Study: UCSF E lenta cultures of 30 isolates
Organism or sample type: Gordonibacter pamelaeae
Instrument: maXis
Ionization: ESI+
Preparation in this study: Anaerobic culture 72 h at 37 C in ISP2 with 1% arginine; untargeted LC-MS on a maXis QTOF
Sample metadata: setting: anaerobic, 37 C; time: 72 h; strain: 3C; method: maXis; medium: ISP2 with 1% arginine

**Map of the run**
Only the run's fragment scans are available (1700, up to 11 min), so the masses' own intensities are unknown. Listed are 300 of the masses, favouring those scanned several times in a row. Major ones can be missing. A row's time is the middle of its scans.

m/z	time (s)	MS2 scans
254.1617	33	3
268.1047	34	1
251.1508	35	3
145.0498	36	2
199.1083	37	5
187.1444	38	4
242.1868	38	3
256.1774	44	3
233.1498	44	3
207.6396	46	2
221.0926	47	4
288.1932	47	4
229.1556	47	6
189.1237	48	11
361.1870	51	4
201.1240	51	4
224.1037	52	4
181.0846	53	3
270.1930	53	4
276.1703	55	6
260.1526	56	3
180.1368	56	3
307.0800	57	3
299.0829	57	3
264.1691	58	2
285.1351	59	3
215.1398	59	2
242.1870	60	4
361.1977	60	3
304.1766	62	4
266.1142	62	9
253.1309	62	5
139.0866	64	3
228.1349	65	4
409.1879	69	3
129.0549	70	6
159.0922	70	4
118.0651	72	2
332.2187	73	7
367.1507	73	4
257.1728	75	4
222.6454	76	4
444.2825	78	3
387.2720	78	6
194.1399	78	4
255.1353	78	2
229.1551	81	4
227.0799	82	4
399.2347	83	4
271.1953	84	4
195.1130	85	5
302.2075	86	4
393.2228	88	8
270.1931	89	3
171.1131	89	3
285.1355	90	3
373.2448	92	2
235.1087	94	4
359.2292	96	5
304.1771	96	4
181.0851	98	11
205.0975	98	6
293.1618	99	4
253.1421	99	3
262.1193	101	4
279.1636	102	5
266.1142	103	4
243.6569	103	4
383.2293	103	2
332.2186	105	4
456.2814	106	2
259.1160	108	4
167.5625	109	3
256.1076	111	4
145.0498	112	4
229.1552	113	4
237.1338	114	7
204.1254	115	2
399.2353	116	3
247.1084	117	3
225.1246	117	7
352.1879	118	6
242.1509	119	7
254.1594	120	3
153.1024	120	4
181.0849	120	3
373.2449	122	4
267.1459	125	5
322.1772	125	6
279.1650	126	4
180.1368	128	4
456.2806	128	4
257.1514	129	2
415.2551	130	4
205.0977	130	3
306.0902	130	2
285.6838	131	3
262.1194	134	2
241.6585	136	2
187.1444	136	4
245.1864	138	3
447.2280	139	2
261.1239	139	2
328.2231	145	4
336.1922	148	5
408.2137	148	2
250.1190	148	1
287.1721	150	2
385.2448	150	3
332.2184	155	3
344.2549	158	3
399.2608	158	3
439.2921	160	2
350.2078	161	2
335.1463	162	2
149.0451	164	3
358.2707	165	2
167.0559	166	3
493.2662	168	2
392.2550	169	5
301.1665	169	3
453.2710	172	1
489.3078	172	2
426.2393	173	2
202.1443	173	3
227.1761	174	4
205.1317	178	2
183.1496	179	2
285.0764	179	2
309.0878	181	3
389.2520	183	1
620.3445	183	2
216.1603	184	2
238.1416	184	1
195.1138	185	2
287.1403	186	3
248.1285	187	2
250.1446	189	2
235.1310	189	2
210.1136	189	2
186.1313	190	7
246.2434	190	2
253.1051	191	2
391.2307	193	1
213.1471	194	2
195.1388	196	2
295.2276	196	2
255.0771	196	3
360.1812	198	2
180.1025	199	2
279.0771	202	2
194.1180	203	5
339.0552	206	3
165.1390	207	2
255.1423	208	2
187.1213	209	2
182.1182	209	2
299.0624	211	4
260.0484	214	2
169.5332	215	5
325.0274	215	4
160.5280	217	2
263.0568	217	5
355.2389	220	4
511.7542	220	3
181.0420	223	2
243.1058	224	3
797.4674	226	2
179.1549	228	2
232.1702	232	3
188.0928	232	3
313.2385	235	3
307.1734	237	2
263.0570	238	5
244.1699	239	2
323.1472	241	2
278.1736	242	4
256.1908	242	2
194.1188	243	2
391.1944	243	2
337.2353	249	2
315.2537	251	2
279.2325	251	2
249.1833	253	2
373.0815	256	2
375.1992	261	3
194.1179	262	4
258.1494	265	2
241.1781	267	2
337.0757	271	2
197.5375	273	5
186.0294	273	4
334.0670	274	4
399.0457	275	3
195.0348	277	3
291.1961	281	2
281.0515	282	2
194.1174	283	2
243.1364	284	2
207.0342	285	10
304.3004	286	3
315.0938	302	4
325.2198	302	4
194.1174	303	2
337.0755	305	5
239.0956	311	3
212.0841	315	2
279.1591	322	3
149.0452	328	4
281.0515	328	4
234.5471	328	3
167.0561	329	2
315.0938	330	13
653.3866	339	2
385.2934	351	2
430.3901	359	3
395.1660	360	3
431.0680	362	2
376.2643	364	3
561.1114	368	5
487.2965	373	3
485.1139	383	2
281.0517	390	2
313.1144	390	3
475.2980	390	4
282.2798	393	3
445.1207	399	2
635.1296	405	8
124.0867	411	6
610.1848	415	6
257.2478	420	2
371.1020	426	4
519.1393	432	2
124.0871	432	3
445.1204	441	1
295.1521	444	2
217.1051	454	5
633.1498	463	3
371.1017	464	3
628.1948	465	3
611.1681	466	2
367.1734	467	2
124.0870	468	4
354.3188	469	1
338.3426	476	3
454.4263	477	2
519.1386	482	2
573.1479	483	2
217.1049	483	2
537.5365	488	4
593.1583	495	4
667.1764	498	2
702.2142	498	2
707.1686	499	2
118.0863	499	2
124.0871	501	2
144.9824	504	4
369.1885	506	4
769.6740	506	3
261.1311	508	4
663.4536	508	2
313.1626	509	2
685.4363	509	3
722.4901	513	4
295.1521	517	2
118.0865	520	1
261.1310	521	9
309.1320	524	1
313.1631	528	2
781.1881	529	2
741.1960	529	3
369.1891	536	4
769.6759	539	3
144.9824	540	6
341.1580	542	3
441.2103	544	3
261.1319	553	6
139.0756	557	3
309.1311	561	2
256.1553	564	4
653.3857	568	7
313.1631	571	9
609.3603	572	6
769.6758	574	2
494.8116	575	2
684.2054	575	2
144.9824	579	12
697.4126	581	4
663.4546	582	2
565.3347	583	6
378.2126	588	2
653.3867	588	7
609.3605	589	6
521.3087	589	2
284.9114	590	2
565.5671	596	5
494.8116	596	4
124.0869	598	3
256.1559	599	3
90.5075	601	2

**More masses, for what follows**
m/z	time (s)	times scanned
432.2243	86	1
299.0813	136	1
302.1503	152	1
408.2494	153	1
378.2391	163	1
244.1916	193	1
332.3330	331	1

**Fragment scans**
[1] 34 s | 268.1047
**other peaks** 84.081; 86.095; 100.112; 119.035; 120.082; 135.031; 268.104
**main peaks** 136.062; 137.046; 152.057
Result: Fragment formulas: 152.057 C5H6N5O+, 137.046 C5H5N4O+, 136.062 C5H6N5+. [M+H]+ of C10H13N5O4, probably Adenosine, Nc1ncnc2c1ncn2C1OC(CO)C(O)C1O. (p = 0.78). Class: Purine nucleosides.
Candidates for C10H13N5O4 [M+H]+, with the chance of each:
  Adenosine, Nc1ncnc2c1ncn2C1OC(CO)C(O)C1O, p=78%
  other, p=22%

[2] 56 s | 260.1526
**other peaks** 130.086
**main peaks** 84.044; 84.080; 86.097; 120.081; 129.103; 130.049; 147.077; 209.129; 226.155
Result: Tentatively 1,N6-Hydroxy-epoxyoctenal-adenine, CCCCCC(O)c1cnc2c3[nH]cnc3ncn12 or a related isomer (C13H17N5O, [M+H]+). This spectrum alone may not be enough to confirm it. (p = 0.53).
Candidates for C13H17N5O [M+H]+, with the chance of each:
  1,N6-Hydroxy-epoxyoctenal-adenine, CCCCCC(O)c1cnc2c3[nH]cnc3ncn12, p=38%
  other, p=62%

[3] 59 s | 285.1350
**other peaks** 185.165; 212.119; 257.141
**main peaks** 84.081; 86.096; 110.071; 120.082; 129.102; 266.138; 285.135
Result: Tentatively CYCLO(-HIS-PHE), O=C1NC(Cc2cnc[nH]2)C(=O)NC1Cc1ccccc1 or a related isomer (C15H16N4O2, [M+H]+). (p = 0.54) Class: Carboxylic acids and derivatives. This scan alone may not settle the call.

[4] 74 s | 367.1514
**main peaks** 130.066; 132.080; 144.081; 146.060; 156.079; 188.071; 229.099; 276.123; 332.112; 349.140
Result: Likely 1-beta-D-Glucopyranosyl-L-tryptophan, NC(Cc1cn(C2OC(CO)C(O)C(O)C2O)c2ccccc12)C(=O)O or a close isomer (C17H22N2O7, [M+H]+). (p = 0.82)

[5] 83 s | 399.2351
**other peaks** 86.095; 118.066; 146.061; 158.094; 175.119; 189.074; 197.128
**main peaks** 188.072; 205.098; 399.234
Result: Peaks explained: 205.098 C11H13N2O2+, 197.128 C10H17N2O2+, 188.072 C11H10NO2+, 175.119 C6H15N4O2+. Tentatively Pyroglutamylisoleucylarginine, CCC(C)C(NC(=O)C1CCC(=O)N1)C(=O)NC(CCCN=C(N)N)C(=O)O or a related isomer (C17H30N6O5, [M+H]+). (p = 0.65)

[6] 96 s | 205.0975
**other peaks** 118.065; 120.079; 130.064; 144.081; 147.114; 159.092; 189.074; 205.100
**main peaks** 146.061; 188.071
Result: Level 3: C11H12N2O2 | [M+H]+ | Tryptophan or isomer | NC(Cc1c[nH]c2ccccc12)C(=O)O The spectrum does not separate it from O=C(O)CNCc1c[nH]c2ccccc12. Belongs to Organoheterocyclic compounds / Indoles and derivatives.

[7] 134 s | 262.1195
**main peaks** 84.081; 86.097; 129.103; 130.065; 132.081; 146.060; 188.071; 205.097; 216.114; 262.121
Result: Fragment formulas: 205.097 C11H13N2O2+, 188.071 C11H10NO2+, 132.081 C9H10N+, 86.097 C5H12N+. Tentatively Glycyl-tryptophan, NCC(=O)NC(Cc1c[nH]c2ccccc12)C(=O)O or a related isomer (C13H15N3O3, [M+H]+). (p = 0.66) Class: Carboxylic acids and derivatives.

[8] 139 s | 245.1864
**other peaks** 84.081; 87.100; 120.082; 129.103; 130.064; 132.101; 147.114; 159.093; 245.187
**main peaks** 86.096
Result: Assigned product ions: 120.082 C8H10N+, 86.096 C5H12N+, 84.081 C5H10N+. Likely H-Ile-Leu-OH, CCC(C)C(N)C(=O)NC(CC(C)C)C(=O)O or a close isomer (C12H24N2O3, [M+H]+). (p = 0.78) Class: Carboxylic acids and derivatives.

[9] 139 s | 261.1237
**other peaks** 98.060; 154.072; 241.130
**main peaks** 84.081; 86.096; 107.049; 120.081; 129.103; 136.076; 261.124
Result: Fragments: 136.076 C8H10NO+, 129.103 C6H13N2O+, 120.081 C8H10N+, 107.049 C7H7O+, 86.096 C5H12N+, 84.081 C5H10N+. Tentatively cyclo(tyrosyl-prolyl), O=C1NC(Cc2ccc(O)cc2)C(=O)N2CCCC12 or a related isomer (C14H16N2O3, [M+H]+). (p = 0.67) Class: Carboxylic acids and derivatives.

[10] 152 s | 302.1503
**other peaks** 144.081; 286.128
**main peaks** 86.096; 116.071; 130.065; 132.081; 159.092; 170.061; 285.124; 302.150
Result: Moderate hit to trp-pro, N1(C(=O)C(N)Cc2c[nH]c3ccccc23)CCCC1C(=O)O; C16H19N3O3 as [M+H]+. The formula is firmer than the structure. Belongs to Carboxylic acids and derivatives.

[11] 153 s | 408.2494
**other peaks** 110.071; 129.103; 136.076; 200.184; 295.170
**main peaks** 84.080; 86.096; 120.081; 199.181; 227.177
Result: Assigned product ions: 199.181 C11H23N2O+, 86.096 C5H12N+. Likely Leu-Leu-Tyr, CC(C)CC(N)C(=O)NC(CC(C)C)C(=O)NC(Cc1ccc(O)cc1)C(=O)O or a close isomer (C21H33N3O5, [M+H]+). (p = 0.88).
Candidates for C21H33N3O5 [M+H]+, with the chance of each:
  Leu-Leu-Tyr, CC(C)CC(N)C(=O)NC(CC(C)C)C(=O)NC(Cc1ccc(O)cc1)C(=O)O, p=7%
  Leu-Ile-Tyr, CCC(C)C(NC(=O)C(N)CC(C)C)C(=O)NC(Cc1ccc(O)cc1)C(=O)O, p=5%
  Ile-Leu-Tyr, CCC(C)C(N)C(=O)NC(CC(C)C)C(=O)NC(Cc1ccc(O)cc1)C(=O)O, p=3%
  other, p=85%

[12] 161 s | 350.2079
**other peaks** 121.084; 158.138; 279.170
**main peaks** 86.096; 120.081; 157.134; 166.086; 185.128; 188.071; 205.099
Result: Tentatively Ala-Leu-Phe, CC(C)CC(NC(=O)C(C)N)C(=O)NC(Cc1ccccc1)C(=O)O or a related isomer (C18H27N3O4, [M+H]+). (p = 0.53). Class: Polypeptides.
Candidates for C18H27N3O4 [M+H]+, with the chance of each:
  Ala-Leu-Phe, CC(C)CC(NC(=O)C(C)N)C(=O)NC(Cc1ccccc1)C(=O)O, p=40%
  Ala-Ile-Phe, CCC(C)C(NC(=O)C(C)N)C(=O)NC(Cc1ccccc1)C(=O)O, p=4%
  Ala-Phe-Leu, CC(C)CC(NC(=O)C(Cc1ccccc1)NC(=O)C(C)N)C(=O)O, p=3%
  other, p=53%

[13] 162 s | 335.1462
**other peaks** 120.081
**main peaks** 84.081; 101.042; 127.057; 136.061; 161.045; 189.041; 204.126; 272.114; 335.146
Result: Assigned product ions: 189.041 C8H13OS2+, 161.045 C7H13S2+, 84.081 C5H10N+. Tentatively Lipoyllysine, NC(CCCCNC(=O)CCCCC1CCSS1)C(=O)O (C14H26N2O3S2, [M+H]+). (p = 0.57). Class: Dithiolanes.
Candidates for C14H26N2O3S2 [M+H]+, with the chance of each:
  Lipoyllysine, NC(CCCCNC(=O)CCCCC1CCSS1)C(=O)O, p=57%
  other, p=43%

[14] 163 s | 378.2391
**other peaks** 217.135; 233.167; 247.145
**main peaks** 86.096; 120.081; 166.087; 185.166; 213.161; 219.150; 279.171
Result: Tentatively Val-Leu-Phe, CC(C)CC(NC(=O)C(N)C(C)C)C(=O)NC(Cc1ccccc1)C(=O)O or a related isomer (C20H31N3O4, [M+H]+). (p = 0.51)

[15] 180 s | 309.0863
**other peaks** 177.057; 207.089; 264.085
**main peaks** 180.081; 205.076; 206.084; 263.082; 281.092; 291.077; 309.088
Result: Fragments: 291.077 C17H11N2O3+, 281.092 C16H13N2O3+, 263.082 C16H11N2O2+, 205.076 C14H9N2+. Tentatively Flazin, O=C(O)c1cc2c([nH]c3ccccc32)c(-c2ccc(CO)o2)n1 (C17H12N2O4, [M+H]+). (p = 0.52).
Candidates for C17H12N2O4 [M+H]+, with the chance of each:
  Flazin, O=C(O)c1cc2c([nH]c3ccccc32)c(-c2ccc(CO)o2)n1, p=52%
  O=C1c2ncccc2-c2[nH]c(=O)c3cc(CO)c(CO)cc3c21, p=3%
  other, p=45%

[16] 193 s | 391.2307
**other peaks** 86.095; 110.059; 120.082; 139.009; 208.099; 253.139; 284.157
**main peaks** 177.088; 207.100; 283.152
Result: [M+H]+ of C15H30N6O6, probably Hexa(methoxymethyl)melamine, COCN(COC)c1nc(N(COC)COC)nc(N(COC)COC)n1. (p = 0.88). Class: Organonitrogen compounds.
Candidates for C15H30N6O6 [M+H]+, with the chance of each:
  Hexa(methoxymethyl)melamine, COCN(COC)c1nc(N(COC)COC)nc(N(COC)COC)n1, p=88%
  other, p=12%

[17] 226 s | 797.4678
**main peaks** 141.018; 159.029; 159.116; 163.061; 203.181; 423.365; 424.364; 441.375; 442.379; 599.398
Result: Tentatively Soyasaponin III, CC1(C)CC(O)C2(C)CCC3(C)C(=CCC4C5(C)CCC(OC6OC(C(=O)O)C(O)C(O)C6OC6OC(CO)C(O)C(O)C6O)C(C)(CO)C5CCC43C)C2C1 or a related isomer (C42H68O14, [M+H]+). (p = 0.65) Class: Prenol lipids.

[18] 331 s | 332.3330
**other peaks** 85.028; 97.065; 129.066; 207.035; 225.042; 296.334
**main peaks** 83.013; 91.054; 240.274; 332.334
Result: Tentatively Benzyl-dimethyl-tetradecylammonium, CCCCCCCCCCCCCC[N+](C)(C)Cc1ccccc1 or a related isomer (C23H42N, [M]+).

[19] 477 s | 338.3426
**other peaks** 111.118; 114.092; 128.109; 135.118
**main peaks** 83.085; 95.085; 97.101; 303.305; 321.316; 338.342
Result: Assigned ions: 321.316 C22H41O+, 97.101 C7H13+. Lipid FA 22:1 amide (C22H43NO, [M+H]+); chains and positions are not fixed. (p = 0.91)

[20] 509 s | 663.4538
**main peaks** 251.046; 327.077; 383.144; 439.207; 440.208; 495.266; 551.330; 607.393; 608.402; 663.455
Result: [M+H]+ of C42H63O4P, probably Tris(2,4-di-tert-butylphenyl)phosphate, CC(C)(C)c1ccc(OP(=O)(Oc2ccc(C(C)(C)C)cc2C(C)(C)C)Oc2ccc(C(C)(C)C)cc2C(C)(C)C)c(C(C)(C)C)c1. (p = 0.80). Class: Organic phosphoric acids and derivatives.
Candidates for C42H63O4P [M+H]+, with the chance of each:
  Tris(2,4-di-tert-butylphenyl)phosphate, CC(C)(C)c1ccc(OP(=O)(Oc2ccc(C(C)(C)C)cc2C(C)(C)C)Oc2ccc(C(C)(C)C)cc2C(C)(C)C)c(C(C)(C)C)c1, p=80%
  other, p=20%

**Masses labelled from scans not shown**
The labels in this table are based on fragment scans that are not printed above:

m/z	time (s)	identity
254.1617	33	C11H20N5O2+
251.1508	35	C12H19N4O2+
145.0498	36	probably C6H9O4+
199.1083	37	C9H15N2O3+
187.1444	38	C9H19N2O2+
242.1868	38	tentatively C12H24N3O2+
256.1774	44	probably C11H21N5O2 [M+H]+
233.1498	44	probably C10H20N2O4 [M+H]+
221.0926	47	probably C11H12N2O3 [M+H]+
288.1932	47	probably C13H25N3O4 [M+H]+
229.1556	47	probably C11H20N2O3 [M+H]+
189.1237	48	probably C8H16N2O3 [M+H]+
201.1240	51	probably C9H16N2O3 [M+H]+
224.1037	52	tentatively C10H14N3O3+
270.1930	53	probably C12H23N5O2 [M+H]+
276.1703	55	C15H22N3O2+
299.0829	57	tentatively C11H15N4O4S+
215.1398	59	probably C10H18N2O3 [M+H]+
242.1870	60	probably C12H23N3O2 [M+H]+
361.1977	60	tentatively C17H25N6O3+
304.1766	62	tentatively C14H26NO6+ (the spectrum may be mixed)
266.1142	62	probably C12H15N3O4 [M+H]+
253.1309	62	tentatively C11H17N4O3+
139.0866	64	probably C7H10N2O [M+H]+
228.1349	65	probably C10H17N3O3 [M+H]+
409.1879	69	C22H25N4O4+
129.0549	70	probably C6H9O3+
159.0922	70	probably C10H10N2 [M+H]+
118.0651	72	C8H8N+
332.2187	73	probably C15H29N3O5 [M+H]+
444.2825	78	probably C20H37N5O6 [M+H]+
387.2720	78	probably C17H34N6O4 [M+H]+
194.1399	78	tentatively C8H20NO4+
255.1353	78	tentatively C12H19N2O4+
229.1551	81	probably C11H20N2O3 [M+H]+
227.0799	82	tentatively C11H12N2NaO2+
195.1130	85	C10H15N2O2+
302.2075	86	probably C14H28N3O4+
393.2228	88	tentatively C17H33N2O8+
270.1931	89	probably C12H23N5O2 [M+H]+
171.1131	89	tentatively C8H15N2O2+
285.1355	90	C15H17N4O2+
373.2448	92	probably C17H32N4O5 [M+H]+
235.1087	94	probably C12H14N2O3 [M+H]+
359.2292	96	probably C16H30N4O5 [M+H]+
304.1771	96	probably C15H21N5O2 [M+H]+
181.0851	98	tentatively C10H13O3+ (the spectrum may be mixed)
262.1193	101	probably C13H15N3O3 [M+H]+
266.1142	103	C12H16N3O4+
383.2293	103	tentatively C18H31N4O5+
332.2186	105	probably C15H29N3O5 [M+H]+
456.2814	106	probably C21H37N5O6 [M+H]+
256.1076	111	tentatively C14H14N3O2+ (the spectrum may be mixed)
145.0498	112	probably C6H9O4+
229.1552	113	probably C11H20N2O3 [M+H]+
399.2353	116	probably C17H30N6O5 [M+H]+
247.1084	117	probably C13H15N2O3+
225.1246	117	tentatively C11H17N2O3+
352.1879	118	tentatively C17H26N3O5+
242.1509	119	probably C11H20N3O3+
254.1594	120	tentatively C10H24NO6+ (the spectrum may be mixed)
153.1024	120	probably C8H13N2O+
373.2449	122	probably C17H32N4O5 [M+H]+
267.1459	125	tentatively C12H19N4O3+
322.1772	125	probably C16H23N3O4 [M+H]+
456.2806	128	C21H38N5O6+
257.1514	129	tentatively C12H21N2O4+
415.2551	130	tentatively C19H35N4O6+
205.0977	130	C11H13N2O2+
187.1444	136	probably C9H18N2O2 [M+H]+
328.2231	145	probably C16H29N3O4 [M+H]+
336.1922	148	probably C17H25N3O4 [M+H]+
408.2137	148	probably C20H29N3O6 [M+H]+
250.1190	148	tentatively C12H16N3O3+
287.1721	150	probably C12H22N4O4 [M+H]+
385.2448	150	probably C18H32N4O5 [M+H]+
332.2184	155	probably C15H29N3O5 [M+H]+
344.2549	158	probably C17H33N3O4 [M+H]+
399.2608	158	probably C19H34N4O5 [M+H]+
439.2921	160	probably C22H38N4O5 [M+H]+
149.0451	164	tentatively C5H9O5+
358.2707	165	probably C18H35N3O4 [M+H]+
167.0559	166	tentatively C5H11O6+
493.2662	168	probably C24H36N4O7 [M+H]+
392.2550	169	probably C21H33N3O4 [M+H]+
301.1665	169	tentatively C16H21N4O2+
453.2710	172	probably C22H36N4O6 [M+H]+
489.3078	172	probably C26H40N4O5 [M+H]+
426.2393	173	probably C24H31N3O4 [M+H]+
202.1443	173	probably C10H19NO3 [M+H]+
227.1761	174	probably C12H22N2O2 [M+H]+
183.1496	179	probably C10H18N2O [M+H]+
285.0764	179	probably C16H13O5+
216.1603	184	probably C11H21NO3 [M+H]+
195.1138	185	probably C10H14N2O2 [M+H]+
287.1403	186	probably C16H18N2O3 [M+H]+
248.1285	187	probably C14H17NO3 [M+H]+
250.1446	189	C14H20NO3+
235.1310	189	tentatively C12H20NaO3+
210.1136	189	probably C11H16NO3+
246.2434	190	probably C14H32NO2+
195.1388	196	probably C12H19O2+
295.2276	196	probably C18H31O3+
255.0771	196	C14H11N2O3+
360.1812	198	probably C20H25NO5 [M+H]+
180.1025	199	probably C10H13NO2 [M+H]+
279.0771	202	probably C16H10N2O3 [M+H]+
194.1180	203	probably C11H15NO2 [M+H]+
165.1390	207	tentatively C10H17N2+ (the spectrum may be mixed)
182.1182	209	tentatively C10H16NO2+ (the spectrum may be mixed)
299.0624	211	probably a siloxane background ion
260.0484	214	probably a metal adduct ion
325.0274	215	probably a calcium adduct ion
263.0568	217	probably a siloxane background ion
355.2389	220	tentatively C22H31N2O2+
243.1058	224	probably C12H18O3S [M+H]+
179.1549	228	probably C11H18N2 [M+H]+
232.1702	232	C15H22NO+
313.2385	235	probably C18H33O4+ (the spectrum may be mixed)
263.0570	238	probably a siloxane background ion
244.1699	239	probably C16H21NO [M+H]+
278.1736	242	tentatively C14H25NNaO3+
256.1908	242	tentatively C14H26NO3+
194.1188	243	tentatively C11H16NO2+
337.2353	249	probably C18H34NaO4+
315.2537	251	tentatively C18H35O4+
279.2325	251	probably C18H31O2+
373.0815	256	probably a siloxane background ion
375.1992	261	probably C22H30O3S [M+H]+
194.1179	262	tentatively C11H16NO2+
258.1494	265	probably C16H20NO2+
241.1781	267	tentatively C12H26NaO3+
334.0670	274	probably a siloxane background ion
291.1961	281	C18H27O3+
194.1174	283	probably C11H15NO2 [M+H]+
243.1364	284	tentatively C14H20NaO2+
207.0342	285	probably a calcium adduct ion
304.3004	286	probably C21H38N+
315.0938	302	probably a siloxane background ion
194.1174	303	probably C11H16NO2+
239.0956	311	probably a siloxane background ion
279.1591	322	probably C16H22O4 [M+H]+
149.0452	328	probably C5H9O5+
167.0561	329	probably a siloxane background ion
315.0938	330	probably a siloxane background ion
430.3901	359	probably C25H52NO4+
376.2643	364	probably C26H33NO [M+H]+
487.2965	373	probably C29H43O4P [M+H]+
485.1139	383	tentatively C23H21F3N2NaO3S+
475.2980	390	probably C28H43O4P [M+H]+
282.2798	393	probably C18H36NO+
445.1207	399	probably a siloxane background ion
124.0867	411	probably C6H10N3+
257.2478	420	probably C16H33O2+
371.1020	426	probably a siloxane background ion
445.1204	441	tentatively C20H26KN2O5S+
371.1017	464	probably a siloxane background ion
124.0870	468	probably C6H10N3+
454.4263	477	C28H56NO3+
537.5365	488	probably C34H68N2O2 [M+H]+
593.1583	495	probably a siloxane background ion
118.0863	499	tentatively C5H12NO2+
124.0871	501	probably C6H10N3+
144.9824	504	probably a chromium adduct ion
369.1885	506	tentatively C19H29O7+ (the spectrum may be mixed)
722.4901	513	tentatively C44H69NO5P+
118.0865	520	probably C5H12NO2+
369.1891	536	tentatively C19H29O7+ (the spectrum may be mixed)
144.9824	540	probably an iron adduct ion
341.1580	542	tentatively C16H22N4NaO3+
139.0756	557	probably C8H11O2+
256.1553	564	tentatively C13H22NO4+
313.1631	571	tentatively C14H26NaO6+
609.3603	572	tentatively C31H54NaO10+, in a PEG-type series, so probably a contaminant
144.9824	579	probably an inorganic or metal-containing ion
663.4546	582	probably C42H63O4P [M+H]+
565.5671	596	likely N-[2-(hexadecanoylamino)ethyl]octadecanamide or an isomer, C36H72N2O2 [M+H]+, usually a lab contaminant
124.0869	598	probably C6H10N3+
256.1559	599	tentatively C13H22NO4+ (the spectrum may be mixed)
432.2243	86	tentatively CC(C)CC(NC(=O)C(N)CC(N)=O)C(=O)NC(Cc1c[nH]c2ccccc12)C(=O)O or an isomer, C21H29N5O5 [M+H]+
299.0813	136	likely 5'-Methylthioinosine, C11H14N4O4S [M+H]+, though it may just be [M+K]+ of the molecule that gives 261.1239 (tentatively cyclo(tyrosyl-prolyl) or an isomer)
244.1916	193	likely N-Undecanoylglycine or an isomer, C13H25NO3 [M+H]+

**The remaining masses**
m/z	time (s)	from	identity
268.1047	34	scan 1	likely Adenosine, C10H13N5O4 [M+H]+
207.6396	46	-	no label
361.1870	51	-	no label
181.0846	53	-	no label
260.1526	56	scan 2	tentatively 1,N6-Hydroxy-epoxyoctenal-adenine or an isomer, C13H17N5O [M+H]+
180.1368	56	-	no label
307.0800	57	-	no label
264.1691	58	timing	probably [M+Na]+ of the molecule that gives 242.1870 (C12H23N3O2)
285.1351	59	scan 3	tentatively CYCLO(-HIS-PHE) or an isomer, C15H16N4O2 [M+H]+
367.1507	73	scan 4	likely 1-beta-D-Glucopyranosyl-L-tryptophan or an isomer, C17H22N2O7 [M+H]+
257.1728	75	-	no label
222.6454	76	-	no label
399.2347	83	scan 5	tentatively Pyroglutamylisoleucylarginine or an isomer, C17H30N6O5 [M+H]+
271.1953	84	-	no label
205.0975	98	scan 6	tentatively Tryptophan or an isomer, C11H12N2O2 [M+H]+
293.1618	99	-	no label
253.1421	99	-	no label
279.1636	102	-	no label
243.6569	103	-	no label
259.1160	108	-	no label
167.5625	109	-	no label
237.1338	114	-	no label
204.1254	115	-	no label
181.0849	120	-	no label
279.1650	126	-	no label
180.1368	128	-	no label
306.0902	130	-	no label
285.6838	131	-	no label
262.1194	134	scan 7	tentatively Glycyl-tryptophan or an isomer, C13H15N3O3 [M+H]+
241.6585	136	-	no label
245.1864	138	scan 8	likely H-Ile-Leu-OH or an isomer, C12H24N2O3 [M+H]+
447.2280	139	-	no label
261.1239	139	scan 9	tentatively cyclo(tyrosyl-prolyl) or an isomer, C14H16N2O3 [M+H]+
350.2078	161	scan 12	tentatively Ala-Leu-Phe or an isomer, C18H27N3O4 [M+H]+
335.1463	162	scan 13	tentatively Lipoyllysine, C14H26N2O3S2 [M+H]+
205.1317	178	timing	probably [M+Na]+ of the molecule that gives 183.1496 (C10H18N2O)
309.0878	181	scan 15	tentatively Flazin, C17H12N2O4 [M+H]+
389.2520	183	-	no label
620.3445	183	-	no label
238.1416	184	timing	probably [M+Na]+ of the molecule that gives 216.1603 (C11H21NO3)
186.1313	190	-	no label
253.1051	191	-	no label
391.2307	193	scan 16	likely Hexa(methoxymethyl)melamine, C15H30N6O6 [M+H]+, usually a lab contaminant
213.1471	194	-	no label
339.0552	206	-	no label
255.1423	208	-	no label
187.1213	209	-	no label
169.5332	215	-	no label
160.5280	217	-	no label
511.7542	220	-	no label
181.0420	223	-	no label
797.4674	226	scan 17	tentatively Soyasaponin III or an isomer, C42H68O14 [M+H]+
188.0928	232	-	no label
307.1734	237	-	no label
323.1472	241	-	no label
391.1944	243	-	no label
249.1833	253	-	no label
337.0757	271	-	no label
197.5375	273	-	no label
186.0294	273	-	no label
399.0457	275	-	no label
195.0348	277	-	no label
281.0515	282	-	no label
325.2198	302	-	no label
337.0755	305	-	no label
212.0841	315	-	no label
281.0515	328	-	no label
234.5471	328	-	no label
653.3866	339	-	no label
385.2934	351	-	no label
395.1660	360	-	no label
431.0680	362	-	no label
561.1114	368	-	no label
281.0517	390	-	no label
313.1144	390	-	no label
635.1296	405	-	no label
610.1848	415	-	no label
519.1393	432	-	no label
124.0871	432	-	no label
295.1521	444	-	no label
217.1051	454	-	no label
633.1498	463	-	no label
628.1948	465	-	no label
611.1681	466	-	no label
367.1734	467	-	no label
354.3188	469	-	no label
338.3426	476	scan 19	FA 22:1 amide, C22H43NO [M+H]+, usually a lab contaminant
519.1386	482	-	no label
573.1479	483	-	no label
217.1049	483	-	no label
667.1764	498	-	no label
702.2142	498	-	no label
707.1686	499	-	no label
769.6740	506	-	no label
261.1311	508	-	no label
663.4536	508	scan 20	likely Tris(2,4-di-tert-butylphenyl)phosphate, C42H63O4P [M+H]+, usually a lab contaminant
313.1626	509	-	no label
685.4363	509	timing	probably [M+Na]+ of the molecule that gives 663.4536 (likely Tris(2,4-di-tert-butylphenyl)phosphate), usually a lab contaminant
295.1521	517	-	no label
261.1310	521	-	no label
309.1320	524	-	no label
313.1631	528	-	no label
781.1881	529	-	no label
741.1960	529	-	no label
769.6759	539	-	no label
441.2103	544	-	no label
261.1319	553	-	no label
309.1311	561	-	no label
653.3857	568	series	probably an ethoxylated polymer, in a series 44.026 Da apart in neutral mass
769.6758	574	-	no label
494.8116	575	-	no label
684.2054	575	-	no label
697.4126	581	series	probably an ethoxylated polymer, in a series 44.026 Da apart in neutral mass
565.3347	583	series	probably an ethoxylated polymer, in a series 44.026 Da apart in neutral mass
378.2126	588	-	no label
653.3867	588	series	probably an ethoxylated polymer, in a series 44.026 Da apart in neutral mass
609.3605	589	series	probably an ethoxylated polymer, in a series 44.026 Da apart in neutral mass
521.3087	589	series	probably an ethoxylated polymer, in a series 44.026 Da apart in neutral mass
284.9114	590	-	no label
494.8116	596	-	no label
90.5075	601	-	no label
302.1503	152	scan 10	tentatively trp-pro or an isomer, C16H19N3O3 [M+H]+
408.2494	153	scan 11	likely Leu-Leu-Tyr or an isomer, C21H33N3O5 [M+H]+
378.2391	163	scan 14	tentatively Val-Leu-Phe or an isomer, C20H31N3O4 [M+H]+
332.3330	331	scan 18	tentatively Benzyl-dimethyl-tetradecylammonium or an isomer, C23H42N [M]+, usually a lab contaminant

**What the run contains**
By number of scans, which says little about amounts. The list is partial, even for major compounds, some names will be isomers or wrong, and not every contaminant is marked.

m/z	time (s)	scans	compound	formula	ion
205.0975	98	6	tentatively Tryptophan or an isomer	C11H12N2O2	[M+H]+
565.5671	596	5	likely N-[2-(hexadecanoylamino)ethyl]octadecanamide or an isomer, usually a lab contaminant	C36H72N2O2	[M+H]+
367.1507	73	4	likely 1-beta-D-Glucopyranosyl-L-tryptophan or an isomer	C17H22N2O7	[M+H]+
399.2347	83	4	tentatively Pyroglutamylisoleucylarginine or an isomer	C17H30N6O5	[M+H]+
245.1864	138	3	likely H-Ile-Leu-OH or an isomer	C12H24N2O3	[M+H]+
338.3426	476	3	FA 22:1 amide, usually a lab contaminant	C22H43NO	[M+H]+
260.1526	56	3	tentatively 1,N6-Hydroxy-epoxyoctenal-adenine or an isomer	C13H17N5O	[M+H]+
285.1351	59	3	tentatively CYCLO(-HIS-PHE) or an isomer	C15H16N4O2	[M+H]+
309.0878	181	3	tentatively Flazin	C17H12N2O4	[M+H]+
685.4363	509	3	likely Tris(2,4-di-tert-butylphenyl)phosphate, usually a lab contaminant	C42H63O4P	probably [M+Na]+
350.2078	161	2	tentatively Ala-Leu-Phe or an isomer	C18H27N3O4	[M+H]+
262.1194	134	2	tentatively Glycyl-tryptophan or an isomer	C13H15N3O3	[M+H]+
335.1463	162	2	tentatively Lipoyllysine	C14H26N2O3S2	[M+H]+
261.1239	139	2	tentatively cyclo(tyrosyl-prolyl) or an isomer	C14H16N2O3	[M+H]+
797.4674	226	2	tentatively Soyasaponin III or an isomer	C42H68O14	[M+H]+
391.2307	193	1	likely Hexa(methoxymethyl)melamine, usually a lab contaminant	C15H30N6O6	[M+H]+
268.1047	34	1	likely Adenosine	C10H13N5O4	[M+H]+
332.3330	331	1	tentatively Benzyl-dimethyl-tetradecylammonium or an isomer, usually a lab contaminant	C23H42N	[M]+
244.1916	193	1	likely N-Undecanoylglycine or an isomer	C13H25NO3	[M+H]+
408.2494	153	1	likely Leu-Leu-Tyr or an isomer	C21H33N3O5	[M+H]+
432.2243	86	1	tentatively CC(C)CC(NC(=O)C(N)CC(N)=O)C(=O)NC(Cc1c[nH]c2ccccc12)C(=O)O or an isomer	C21H29N5O5	[M+H]+
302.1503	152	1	tentatively trp-pro or an isomer	C16H19N3O3	[M+H]+
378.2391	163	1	tentatively Val-Leu-Phe or an isomer	C20H31N3O4	[M+H]+